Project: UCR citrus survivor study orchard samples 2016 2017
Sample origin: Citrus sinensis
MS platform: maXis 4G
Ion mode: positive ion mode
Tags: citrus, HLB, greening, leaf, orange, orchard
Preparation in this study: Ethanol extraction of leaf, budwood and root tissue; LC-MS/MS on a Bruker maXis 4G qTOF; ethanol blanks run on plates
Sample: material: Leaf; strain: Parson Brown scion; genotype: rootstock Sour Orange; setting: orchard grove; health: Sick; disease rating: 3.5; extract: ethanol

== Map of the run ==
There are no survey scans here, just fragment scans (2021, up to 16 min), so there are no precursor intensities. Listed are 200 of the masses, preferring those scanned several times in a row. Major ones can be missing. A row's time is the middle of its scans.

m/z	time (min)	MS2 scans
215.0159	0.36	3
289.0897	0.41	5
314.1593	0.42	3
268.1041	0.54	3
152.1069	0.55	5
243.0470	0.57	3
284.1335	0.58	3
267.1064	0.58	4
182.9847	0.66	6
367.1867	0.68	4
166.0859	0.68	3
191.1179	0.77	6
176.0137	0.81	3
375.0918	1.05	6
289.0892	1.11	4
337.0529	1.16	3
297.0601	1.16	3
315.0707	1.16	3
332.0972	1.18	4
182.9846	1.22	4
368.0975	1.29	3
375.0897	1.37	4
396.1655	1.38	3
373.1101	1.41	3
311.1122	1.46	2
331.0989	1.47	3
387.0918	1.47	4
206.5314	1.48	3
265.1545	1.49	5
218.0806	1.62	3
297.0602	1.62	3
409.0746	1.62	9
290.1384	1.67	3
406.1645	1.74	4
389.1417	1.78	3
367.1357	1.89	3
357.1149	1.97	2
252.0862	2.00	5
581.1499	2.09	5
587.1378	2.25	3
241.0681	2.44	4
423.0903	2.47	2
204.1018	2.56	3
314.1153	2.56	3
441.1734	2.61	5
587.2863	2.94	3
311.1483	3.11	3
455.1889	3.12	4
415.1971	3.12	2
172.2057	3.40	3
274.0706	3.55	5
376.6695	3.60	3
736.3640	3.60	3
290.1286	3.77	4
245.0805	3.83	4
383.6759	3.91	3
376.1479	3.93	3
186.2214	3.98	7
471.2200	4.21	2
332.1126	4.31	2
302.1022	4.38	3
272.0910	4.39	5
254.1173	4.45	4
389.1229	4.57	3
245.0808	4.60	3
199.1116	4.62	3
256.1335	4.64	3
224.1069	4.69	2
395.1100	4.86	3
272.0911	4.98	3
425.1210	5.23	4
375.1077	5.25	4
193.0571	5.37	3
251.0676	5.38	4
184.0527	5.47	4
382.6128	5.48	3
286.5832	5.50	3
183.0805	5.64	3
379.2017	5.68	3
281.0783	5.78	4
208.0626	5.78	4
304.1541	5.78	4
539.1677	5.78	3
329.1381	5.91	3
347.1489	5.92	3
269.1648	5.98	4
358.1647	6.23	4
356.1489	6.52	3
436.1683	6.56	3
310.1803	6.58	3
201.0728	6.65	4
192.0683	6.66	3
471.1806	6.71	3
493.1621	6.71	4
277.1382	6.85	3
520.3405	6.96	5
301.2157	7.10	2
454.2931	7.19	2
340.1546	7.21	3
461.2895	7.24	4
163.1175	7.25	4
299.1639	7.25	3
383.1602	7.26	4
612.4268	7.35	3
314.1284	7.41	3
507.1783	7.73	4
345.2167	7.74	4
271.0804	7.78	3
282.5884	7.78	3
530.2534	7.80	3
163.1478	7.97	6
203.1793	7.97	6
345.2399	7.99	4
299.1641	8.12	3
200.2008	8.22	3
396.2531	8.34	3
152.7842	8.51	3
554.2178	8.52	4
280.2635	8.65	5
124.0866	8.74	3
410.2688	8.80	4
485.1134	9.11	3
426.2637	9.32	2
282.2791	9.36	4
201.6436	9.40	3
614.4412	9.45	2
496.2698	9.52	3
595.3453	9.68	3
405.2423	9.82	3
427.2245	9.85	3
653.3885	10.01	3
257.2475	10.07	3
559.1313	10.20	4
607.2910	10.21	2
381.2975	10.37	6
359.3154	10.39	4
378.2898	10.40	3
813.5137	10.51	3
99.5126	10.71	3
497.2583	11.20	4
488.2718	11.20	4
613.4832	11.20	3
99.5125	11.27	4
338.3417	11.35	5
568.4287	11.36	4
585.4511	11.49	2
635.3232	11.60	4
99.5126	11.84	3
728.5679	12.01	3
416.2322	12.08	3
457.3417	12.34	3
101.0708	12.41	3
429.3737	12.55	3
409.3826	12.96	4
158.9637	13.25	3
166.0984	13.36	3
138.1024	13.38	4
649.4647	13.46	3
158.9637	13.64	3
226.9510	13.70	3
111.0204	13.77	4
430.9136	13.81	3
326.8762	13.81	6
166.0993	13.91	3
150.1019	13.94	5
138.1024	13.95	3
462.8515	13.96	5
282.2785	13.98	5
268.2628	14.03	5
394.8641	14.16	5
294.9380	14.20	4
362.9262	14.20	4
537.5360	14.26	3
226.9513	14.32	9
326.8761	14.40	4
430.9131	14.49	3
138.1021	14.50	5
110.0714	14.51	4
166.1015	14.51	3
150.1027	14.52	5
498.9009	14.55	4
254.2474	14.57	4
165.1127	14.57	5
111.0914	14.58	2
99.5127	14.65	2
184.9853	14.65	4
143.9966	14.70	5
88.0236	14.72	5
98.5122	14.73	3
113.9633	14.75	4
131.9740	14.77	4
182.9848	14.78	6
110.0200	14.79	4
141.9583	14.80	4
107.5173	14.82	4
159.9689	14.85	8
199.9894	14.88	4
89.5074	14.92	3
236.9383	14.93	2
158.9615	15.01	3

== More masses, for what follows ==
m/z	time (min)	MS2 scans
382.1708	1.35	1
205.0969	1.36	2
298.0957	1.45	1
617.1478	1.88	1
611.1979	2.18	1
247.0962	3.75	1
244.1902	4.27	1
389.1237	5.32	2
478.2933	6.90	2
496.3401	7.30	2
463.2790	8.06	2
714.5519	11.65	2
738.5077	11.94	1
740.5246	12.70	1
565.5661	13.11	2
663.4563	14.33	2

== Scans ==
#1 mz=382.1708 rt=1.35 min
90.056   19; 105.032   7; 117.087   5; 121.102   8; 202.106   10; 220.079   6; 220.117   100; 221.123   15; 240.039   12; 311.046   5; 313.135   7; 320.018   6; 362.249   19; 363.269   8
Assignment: [M+H]+ of C15H27NO10; a weak lead is CC(C)(COC1OC(CO)C(O)C(O)C1O)C(O)C(=O)NCCC(=O)O or something close to it. Class: Fatty Acyls. A better scan would help confirm this.
Peak formulas, by exact mass: 220.117 C9H18NO5+ | 202.106 C9H16NO4+ | 90.056 C3H8NO2+
Candidates for C15H27NO10 [M+H]+, with the chance of each: 0.21 CC(C)(COC1OC(CO)C(O)C(O)C1O)C(O)C(=O)NCCC(=O)O | 0.79 other

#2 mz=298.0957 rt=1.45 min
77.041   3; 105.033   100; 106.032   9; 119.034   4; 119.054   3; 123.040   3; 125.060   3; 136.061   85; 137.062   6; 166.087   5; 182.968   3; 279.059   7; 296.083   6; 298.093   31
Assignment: [M+H]+ of C11H15N5O3S, probably 5'-methylthioadenosine, CSCC1OC(n2cnc3c(N)ncnc32)C(O)C1O.
Peak formulas, by exact mass: 298.093 C11H16N5O3S+ (precursor) | 136.061 C5H6N5+ protonated adenine | 119.034 C5H3N4+ | 106.032 C3H8NOS+ | 105.033 C7H5O+
Candidates for C11H15N5O3S [M+H]+, with the chance of each: 0.75 5'-methylthioadenosine, CSCC1OC(n2cnc3c(N)ncnc32)C(O)C1O | 0.25 other

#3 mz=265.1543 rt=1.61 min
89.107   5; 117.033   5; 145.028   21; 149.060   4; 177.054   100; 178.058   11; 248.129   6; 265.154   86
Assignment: Level 2: Feruloylputrescine | C14H20N2O3 | [M+H]+ | COc1cc(C=CC(=O)NCCCCN)ccc1O.
Peak formulas, by exact mass: 265.154 C14H21N2O3+ (precursor) | 177.054 C10H9O3+ feruloyl acylium | 149.060 C9H9O2+ from *C=Cc1ccc(O)c(OC)c1 | 145.028 C9H5O2+ | 117.033 C8H5O+ | 89.107 C4H13N2+ from *NCCCCN

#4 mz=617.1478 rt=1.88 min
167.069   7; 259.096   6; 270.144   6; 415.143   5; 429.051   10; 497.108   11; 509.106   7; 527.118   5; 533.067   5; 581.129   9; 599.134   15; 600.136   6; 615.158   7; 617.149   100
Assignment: [M+Na]+ of C27H30O15; a weak lead is Vicenin 2, O=c1cc(-c2ccc(O)cc2)oc2c(C3OC(CO)C(O)C(O)C3O)c(O)c(C3OC(CO)C(O)C(O)C3O)c(O)c12 or something close to it.

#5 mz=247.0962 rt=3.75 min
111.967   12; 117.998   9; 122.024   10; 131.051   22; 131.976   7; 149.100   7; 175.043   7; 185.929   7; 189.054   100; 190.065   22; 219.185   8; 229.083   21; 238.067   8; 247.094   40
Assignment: [M+H]+ of C14H14O4; best candidate, uncertain: Diallyl phthalate, C=CCOC(=O)c1ccccc1C(=O)OCC=C.
Peak formulas, by exact mass: 247.094 C14H15O4+ (precursor) | 189.054 C11H9O3+ (C3H6O lost)
Candidates for C14H14O4 [M+H]+, with the chance of each: 0.56 Diallyl phthalate, C=CCOC(=O)c1ccccc1C(=O)OCC=C | 0.44 other

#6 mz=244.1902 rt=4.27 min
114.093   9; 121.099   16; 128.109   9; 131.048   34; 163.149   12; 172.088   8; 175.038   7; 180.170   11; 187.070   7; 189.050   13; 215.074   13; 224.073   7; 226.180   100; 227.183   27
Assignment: [M+H]+ of C13H25NO3; a weak lead is N-Undecanoylglycine, CCCCCCCCCCC(=O)NCC(=O)O or something close to it.

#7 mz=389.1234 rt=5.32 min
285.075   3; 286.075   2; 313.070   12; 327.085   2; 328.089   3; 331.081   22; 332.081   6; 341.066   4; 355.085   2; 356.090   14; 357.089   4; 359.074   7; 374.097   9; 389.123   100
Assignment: [M+H]+ of C20H20O8; a weak lead is Artemetin, COc1ccc(-c2oc3cc(OC)c(OC)c(O)c3c(=O)c2OC)cc1OC or something close to it. Class: Flavonoids. A better scan would help confirm this.
Peak formulas, by exact mass: 389.123 C20H21O8+ (precursor) | 374.097 C19H18O8+• | 359.074 C18H15O8+ (C2H6 lost) | 341.066 C18H13O7+ | 331.081 C17H15O7+ (C3H6O lost) | 327.085 C18H15O6+ (C2H6O2 lost) | 313.070 C17H13O6+ (C3H8O2 lost) | 285.075 C16H13O5+
Candidates for C20H20O8 [M+H]+, with the chance of each: 0.23 Artemetin, COc1ccc(-c2oc3cc(OC)c(OC)c(O)c3c(=O)c2OC)cc1OC | 0.03 COc1ccc(-c2oc3c(OC)c(OC)cc(OC)c3c(=O)c2O)cc1OC | 0.74 other

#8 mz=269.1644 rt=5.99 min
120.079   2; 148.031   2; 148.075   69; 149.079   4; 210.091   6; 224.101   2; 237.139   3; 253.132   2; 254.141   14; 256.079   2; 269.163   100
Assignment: Michler`s ketone, C17H20N2O, [M+H]+, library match (level 2). SMILES CN(C)c1ccc(C(=O)c2ccc(N(C)C)cc2)cc1. Class: Benzenoids > Benzene and substituted derivatives.
Peak formulas, by exact mass: 269.163 C17H21N2O+ (precursor) | 254.141 C16H18N2O+• | 237.139 C16H17N2+ (CH4O lost) | 210.091 C14H12NO+ (C3H9N lost) | 148.075 C9H10NO+ from *C(=O)c1ccc(N(C)C)cc1

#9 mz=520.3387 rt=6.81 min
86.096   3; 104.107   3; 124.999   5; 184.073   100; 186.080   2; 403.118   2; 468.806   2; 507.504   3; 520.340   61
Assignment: Lipid: LPC 18:2 (C26H50NO7P, [M+H]+).
Peak formulas, by exact mass: 520.340 C26H51NO7P+ (precursor) | 184.073 C5H15NO4P+ | 124.999 C2H6O4P+

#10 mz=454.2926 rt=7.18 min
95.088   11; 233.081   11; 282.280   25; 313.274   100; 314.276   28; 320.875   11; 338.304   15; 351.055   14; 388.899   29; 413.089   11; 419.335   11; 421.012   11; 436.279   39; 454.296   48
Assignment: [M+H]+ of LPE 16:0, C21H44NO7P (rule-based lipid annotation).
Peak formulas, by exact mass: 454.296 C21H45NO7P+ (precursor) | 313.274 C19H37O3+ | 282.280 C18H36NO+

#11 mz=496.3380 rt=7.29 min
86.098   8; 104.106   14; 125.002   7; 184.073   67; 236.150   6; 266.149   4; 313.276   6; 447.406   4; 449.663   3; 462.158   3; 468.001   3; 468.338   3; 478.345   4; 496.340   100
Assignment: lysophosphatidylcholine; LPC 16:0; C24H50NO7P; [M+H]+.
Peak formulas, by exact mass: 496.340 C24H51NO7P+ (precursor) | 184.073 C5H15NO4P+ | 104.106 C5H14NO+

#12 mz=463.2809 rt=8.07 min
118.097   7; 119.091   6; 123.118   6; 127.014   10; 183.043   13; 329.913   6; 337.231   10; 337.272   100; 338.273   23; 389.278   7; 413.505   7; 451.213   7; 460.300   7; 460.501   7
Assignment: Likely CCCCCC=CCC=CCCCCCCCC(=O)OCC(O)COP(=O)(O)OCC or a close isomer (C23H43O7P, [M+H]+). Class: Glycerophospholipids.
Peak formulas, by exact mass: 337.272 C21H37O3+ | 183.043 C12H7O2+ | 127.014 C2H8O4P+

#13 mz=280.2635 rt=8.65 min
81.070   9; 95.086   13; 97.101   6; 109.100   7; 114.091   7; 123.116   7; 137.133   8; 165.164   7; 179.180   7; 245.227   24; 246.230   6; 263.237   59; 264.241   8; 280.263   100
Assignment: Tentatively the lipid FA 18:2 amide (C18H33NO, [M+H]+).
Peak formulas, by exact mass: 280.263 C18H34NO+ (precursor) | 263.237 C18H31O+ (NH3 lost) | 179.180 C13H23+ | 165.164 C12H21+ | 137.133 C10H17+ | 123.116 C9H15+ | 114.091 C6H12NO+ | 109.100 C8H13+ | 97.101 C7H13+ | 95.086 C7H11+ | 81.070 C6H9+

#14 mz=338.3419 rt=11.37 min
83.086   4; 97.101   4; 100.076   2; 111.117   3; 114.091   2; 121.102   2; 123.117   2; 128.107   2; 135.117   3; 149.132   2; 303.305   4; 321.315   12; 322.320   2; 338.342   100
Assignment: Lipid FA 22:1 amide (C22H43NO, [M+H]+), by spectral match. (fatty acid amide).
Peak formulas, by exact mass: 338.342 C22H44NO+ (precursor) | 321.315 C22H41O+ (NH3 lost) | 303.305 C22H39+ (H2O + NH3 lost) | 149.132 C11H17+ | 135.117 C10H15+ | 128.107 C7H14NO+ | 123.117 C9H15+ | 114.091 C6H12NO+ | 111.117 C8H15+ | 100.076 C5H10NO+ | 97.101 C7H13+ | 83.086 C6H11+

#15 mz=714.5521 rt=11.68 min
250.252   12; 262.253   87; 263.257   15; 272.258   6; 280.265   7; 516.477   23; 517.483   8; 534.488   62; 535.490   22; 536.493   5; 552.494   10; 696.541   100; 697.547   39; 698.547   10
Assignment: Tentatively the lipid HexCer 34:2;O3 (C40H75NO9, [M+H]+).
Peak formulas, by exact mass: 696.541 C40H74NO8+ (H2O lost) | 534.488 C34H64NO3+ | 516.477 C34H62NO2+ | 272.258 C16H34NO2+ | 262.253 C18H32N+ | 250.252 C17H32N+

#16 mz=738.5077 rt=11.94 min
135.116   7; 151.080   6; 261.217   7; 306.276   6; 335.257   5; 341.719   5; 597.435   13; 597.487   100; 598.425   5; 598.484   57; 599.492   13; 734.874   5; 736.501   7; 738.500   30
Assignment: Fragments are those of a phosphatidylethanolamine. Mass fits PE 36:5, C41H72NO8P, as [M+H]+.
Peak formulas, by exact mass: 738.500 C41H73NO8P+ (precursor) | 597.487 C39H65O4+ | 335.257 C21H35O3+ | 135.116 C10H15+

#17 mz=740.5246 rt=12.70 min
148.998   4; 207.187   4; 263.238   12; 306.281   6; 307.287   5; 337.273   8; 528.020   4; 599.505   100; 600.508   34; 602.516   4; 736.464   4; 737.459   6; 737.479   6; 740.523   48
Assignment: Lipid: PE 36:4 (C41H74NO8P, [M+H]+).
Peak formulas, by exact mass: 740.523 C41H75NO8P+ (precursor) | 337.273 C21H37O3+

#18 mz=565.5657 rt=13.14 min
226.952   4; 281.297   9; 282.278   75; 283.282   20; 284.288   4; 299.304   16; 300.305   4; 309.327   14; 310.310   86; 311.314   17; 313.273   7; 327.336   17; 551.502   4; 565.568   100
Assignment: Likely N-[2-(hexadecanoylamino)ethyl]octadecanamide, CCCCCCCCCCCCCCCCCC(=O)NCCNC(=O)CCCCCCCCCCCCCCC or a close isomer (C36H72N2O2, [M+H]+). Class: Fatty Acyls. A better scan would help confirm this.
Peak formulas, by exact mass: 565.568 C36H73N2O2+ (precursor) | 327.336 C20H43N2O+ | 310.310 C20H40NO+ | 299.304 C18H39N2O+ | 282.278 C18H36NO+

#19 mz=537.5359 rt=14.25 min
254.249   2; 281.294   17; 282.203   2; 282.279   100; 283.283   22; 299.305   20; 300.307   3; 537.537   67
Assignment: [M+H]+ of C34H68N2O2; a weak lead is N-[2-(hexadecanoylamino)ethyl]hexadecanamide, CCCCCCCCCCCCCCCC(=O)NCCNC(=O)CCCCCCCCCCCCCCC or something close to it. Class: Fatty Acyls.
Peak formulas, by exact mass: 537.537 C34H69N2O2+ (precursor) | 299.305 C18H39N2O+ | 282.279 C18H36NO+ | 281.294 C18H37N2+

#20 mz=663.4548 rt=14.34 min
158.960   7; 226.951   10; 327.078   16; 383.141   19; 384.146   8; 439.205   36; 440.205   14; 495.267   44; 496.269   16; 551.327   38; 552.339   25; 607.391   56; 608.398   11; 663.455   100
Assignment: [M+H]+ of C42H63O4P, probably Tris(2,4-di-tert-butylphenyl)phosphate, CC(C)(C)c1ccc(OP(=O)(Oc2ccc(C(C)(C)C)cc2C(C)(C)C)Oc2ccc(C(C)(C)C)cc2C(C)(C)C)c(C(C)(C)C)c1.

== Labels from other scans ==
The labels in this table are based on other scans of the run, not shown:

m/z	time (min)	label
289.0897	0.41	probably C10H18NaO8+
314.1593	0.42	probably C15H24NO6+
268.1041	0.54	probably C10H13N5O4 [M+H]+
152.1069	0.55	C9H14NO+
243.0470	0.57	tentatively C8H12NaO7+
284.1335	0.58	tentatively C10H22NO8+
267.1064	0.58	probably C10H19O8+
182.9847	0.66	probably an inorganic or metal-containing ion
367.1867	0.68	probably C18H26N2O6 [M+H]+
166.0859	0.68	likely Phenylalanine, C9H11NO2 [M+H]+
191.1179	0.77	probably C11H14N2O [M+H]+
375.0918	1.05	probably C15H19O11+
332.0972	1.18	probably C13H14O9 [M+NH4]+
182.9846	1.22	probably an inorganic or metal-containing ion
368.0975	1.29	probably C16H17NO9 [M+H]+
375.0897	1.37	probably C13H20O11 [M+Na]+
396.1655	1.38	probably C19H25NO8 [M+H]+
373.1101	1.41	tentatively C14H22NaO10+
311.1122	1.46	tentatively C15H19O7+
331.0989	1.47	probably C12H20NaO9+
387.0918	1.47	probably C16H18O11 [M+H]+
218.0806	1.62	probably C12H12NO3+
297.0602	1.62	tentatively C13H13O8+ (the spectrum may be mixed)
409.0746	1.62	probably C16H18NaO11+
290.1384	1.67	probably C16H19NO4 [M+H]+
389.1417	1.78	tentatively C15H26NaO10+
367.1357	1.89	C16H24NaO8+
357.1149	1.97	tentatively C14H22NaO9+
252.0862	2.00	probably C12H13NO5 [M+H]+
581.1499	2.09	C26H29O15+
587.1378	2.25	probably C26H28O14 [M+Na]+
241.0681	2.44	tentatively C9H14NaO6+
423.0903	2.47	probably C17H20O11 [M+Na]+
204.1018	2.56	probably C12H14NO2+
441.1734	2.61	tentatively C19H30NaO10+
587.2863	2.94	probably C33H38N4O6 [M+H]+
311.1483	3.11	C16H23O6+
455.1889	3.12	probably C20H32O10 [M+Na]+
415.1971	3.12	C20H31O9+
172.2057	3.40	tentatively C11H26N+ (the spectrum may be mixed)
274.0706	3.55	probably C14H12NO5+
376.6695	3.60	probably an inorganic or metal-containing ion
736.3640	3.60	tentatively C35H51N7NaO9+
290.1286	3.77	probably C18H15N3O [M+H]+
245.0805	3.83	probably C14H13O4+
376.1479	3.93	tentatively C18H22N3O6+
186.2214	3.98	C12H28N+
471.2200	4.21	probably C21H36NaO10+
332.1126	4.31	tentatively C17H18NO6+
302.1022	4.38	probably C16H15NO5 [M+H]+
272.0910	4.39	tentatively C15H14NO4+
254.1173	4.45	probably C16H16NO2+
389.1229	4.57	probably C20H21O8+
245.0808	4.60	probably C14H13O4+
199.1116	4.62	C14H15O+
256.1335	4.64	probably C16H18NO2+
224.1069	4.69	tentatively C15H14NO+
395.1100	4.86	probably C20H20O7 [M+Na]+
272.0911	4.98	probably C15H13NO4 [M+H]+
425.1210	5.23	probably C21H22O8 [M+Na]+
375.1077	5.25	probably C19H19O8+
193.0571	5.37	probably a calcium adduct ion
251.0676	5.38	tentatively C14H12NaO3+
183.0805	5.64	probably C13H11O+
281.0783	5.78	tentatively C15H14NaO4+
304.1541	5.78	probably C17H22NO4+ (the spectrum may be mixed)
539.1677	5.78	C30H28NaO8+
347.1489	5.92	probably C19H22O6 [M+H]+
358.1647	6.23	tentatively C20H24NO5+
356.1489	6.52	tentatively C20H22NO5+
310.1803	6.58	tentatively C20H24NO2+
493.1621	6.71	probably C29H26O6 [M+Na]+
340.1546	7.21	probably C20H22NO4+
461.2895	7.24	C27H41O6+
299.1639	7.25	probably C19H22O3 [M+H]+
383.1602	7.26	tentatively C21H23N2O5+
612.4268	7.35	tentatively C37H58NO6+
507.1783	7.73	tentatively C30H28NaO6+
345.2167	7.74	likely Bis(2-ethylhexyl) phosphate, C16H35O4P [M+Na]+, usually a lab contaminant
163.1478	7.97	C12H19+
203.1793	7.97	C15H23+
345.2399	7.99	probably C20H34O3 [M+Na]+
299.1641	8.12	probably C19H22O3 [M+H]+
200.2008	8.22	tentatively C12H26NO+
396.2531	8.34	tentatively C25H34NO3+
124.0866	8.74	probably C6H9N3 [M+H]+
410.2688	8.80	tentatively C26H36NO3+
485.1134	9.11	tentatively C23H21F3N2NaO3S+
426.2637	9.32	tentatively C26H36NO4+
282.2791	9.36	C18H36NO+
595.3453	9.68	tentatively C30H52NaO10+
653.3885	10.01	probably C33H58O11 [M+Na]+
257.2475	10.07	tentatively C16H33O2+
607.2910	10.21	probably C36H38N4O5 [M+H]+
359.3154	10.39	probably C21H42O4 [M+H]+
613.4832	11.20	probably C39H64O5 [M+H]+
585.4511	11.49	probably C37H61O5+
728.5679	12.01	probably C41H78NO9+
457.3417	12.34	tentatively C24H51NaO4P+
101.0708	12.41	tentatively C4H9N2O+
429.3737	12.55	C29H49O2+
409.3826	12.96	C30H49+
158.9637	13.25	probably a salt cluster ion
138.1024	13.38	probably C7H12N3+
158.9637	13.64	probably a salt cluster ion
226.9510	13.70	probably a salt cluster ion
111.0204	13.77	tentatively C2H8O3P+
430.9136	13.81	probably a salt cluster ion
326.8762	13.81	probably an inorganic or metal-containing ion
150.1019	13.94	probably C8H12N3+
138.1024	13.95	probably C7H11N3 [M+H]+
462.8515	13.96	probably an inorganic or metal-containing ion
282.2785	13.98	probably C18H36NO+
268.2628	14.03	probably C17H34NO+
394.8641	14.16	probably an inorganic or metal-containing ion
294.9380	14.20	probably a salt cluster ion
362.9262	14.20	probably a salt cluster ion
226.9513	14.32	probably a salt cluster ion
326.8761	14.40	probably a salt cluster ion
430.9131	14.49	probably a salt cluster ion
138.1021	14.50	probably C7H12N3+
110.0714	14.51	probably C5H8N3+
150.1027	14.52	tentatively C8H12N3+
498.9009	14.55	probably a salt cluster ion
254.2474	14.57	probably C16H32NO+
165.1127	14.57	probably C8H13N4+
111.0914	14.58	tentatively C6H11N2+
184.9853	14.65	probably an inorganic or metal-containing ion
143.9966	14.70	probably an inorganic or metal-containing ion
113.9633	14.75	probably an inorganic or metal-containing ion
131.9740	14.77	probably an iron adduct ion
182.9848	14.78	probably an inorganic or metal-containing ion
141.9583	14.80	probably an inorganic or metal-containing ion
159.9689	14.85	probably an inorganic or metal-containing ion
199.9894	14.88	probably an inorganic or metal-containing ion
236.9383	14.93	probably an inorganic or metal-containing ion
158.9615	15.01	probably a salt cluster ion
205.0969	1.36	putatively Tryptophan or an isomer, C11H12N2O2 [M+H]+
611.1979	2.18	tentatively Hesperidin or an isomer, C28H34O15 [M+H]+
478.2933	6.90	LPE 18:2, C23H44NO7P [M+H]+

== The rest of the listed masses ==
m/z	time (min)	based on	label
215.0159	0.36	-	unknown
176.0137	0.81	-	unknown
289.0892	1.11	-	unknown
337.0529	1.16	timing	probably [M+Na]+ of the molecule that gives 332.0972 (C13H14O9)
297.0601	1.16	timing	probably [M+H-H2O]+ of the molecule that gives 332.0972 (C13H14O9)
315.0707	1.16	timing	probably [M+H]+ of the molecule that gives 332.0972 (C13H14O9)
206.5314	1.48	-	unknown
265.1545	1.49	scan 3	putatively Feruloylputrescine, C14H20N2O3 [M+H]+
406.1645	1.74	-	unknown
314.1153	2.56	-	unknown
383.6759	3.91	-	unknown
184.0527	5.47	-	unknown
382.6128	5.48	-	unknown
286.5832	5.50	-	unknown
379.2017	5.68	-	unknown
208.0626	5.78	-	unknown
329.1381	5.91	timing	probably [M+H-H2O]+ of the molecule that gives 347.1489 (C19H22O6)
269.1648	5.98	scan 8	putatively Michler`s ketone, C17H20N2O [M+H]+, usually a lab contaminant
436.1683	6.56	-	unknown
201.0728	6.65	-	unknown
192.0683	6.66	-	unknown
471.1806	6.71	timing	probably [M+H]+ of the molecule that gives 493.1621 (C29H26O6)
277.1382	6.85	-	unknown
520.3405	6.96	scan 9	LPC 18:2, C26H50NO7P [M+H]+
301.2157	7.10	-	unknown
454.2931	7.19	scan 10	LPE 16:0, C21H44NO7P [M+H]+
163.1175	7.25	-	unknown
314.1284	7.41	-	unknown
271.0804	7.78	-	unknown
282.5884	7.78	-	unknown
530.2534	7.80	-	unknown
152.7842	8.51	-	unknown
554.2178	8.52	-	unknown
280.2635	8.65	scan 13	tentatively FA 18:2 amide, C18H33NO [M+H]+
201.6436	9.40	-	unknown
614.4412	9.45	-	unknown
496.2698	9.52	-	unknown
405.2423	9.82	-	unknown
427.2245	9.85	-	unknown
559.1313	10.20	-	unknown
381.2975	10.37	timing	probably [M+Na]+ of the molecule that gives 359.3154 (C21H42O4)
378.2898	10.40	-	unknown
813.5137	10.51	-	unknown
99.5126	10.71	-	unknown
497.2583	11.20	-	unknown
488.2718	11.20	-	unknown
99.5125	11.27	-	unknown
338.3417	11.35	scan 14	putatively FA 22:1 amide, C22H43NO [M+H]+, usually a lab contaminant
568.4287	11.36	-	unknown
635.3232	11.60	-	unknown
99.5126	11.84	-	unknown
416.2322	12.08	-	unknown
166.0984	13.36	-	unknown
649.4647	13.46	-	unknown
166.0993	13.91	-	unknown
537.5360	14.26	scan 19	tentatively N-[2-(hexadecanoylamino)ethyl]hexadecanamide or an isomer, C34H68N2O2 [M+H]+, usually a lab contaminant
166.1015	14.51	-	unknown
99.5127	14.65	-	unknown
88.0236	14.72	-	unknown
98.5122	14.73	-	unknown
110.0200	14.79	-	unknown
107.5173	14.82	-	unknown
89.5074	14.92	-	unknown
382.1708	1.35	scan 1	tentatively CC(C)(COC1OC(CO)C(O)C(O)C1O)C(O)C(=O)NCCC(=O)O or an isomer, C15H27NO10 [M+H]+
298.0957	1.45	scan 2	likely 5'-methylthioadenosine, C11H15N5O3S [M+H]+
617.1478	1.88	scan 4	tentatively Vicenin 2 or an isomer, C27H30O15 [M+Na]+
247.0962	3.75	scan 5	tentatively Diallyl phthalate, C14H14O4 [M+H]+, usually a lab contaminant
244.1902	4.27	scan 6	tentatively N-Undecanoylglycine or an isomer, C13H25NO3 [M+H]+
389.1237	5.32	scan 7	tentatively Artemetin or an isomer, C20H20O8 [M+H]+
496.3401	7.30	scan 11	LPC 16:0, C24H50NO7P [M+H]+
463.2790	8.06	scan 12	likely CCCCCC=CCC=CCCCCCCCC(=O)OCC(O)COP(=O)(O)OCC or an isomer, C23H43O7P [M+H]+
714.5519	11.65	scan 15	tentatively HexCer 34:2;O3, C40H75NO9 [M+H]+
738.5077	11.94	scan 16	PE 36:5, C41H72NO8P [M+H]+
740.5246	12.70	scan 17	PE 36:4, C41H74NO8P [M+H]+
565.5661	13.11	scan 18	likely N-[2-(hexadecanoylamino)ethyl]octadecanamide or an isomer, C36H72N2O2 [M+H]+, usually a lab contaminant
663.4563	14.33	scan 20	likely Tris(2,4-di-tert-butylphenyl)phosphate, C42H63O4P [M+H]+, usually a lab contaminant

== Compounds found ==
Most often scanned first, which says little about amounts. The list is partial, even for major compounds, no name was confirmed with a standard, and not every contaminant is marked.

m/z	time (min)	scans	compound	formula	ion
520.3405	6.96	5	LPC 18:2	C26H50NO7P	[M+H]+
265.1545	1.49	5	putatively Feruloylputrescine	C14H20N2O3	[M+H]+
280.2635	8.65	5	tentatively FA 18:2 amide	C18H33NO	[M+H]+
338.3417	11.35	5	putatively FA 22:1 amide, usually a lab contaminant	C22H43NO	[M+H]+
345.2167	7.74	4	likely Bis(2-ethylhexyl) phosphate, usually a lab contaminant	C16H35O4P	[M+Na]+
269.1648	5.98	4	putatively Michler`s ketone, usually a lab contaminant	C17H20N2O	[M+H]+
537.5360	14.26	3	tentatively N-[2-(hexadecanoylamino)ethyl]hexadecanamide or an isomer, usually a lab contaminant	C34H68N2O2	[M+H]+
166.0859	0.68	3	likely Phenylalanine	C9H11NO2	[M+H]+
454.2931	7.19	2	LPE 16:0	C21H44NO7P	[M+H]+
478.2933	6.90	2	LPE 18:2	C23H44NO7P	[M+H]+
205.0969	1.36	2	putatively Tryptophan or an isomer	C11H12N2O2	[M+H]+
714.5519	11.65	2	tentatively HexCer 34:2;O3	C40H75NO9	[M+H]+
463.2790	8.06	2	likely CCCCCC=CCC=CCCCCCCCC(=O)OCC(O)COP(=O)(O)OCC or an isomer	C23H43O7P	[M+H]+
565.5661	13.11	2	likely N-[2-(hexadecanoylamino)ethyl]octadecanamide or an isomer, usually a lab contaminant	C36H72N2O2	[M+H]+
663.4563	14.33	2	likely Tris(2,4-di-tert-butylphenyl)phosphate, usually a lab contaminant	C42H63O4P	[M+H]+
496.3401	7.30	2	LPC 16:0	C24H50NO7P	[M+H]+
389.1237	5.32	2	tentatively Artemetin or an isomer	C20H20O8	[M+H]+
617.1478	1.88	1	tentatively Vicenin 2 or an isomer	C27H30O15	[M+Na]+
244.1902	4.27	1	tentatively N-Undecanoylglycine or an isomer	C13H25NO3	[M+H]+
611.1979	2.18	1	tentatively Hesperidin or an isomer	C28H34O15	[M+H]+
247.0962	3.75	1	tentatively Diallyl phthalate, usually a lab contaminant	C14H14O4	[M+H]+
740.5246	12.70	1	PE 36:4	C41H74NO8P	[M+H]+
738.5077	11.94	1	PE 36:5	C41H72NO8P	[M+H]+
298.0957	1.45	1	likely 5'-methylthioadenosine	C11H15N5O3S	[M+H]+
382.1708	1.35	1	tentatively CC(C)(COC1OC(CO)C(O)C(O)C1O)C(O)C(=O)NCCC(=O)O or an isomer	C15H27NO10	[M+H]+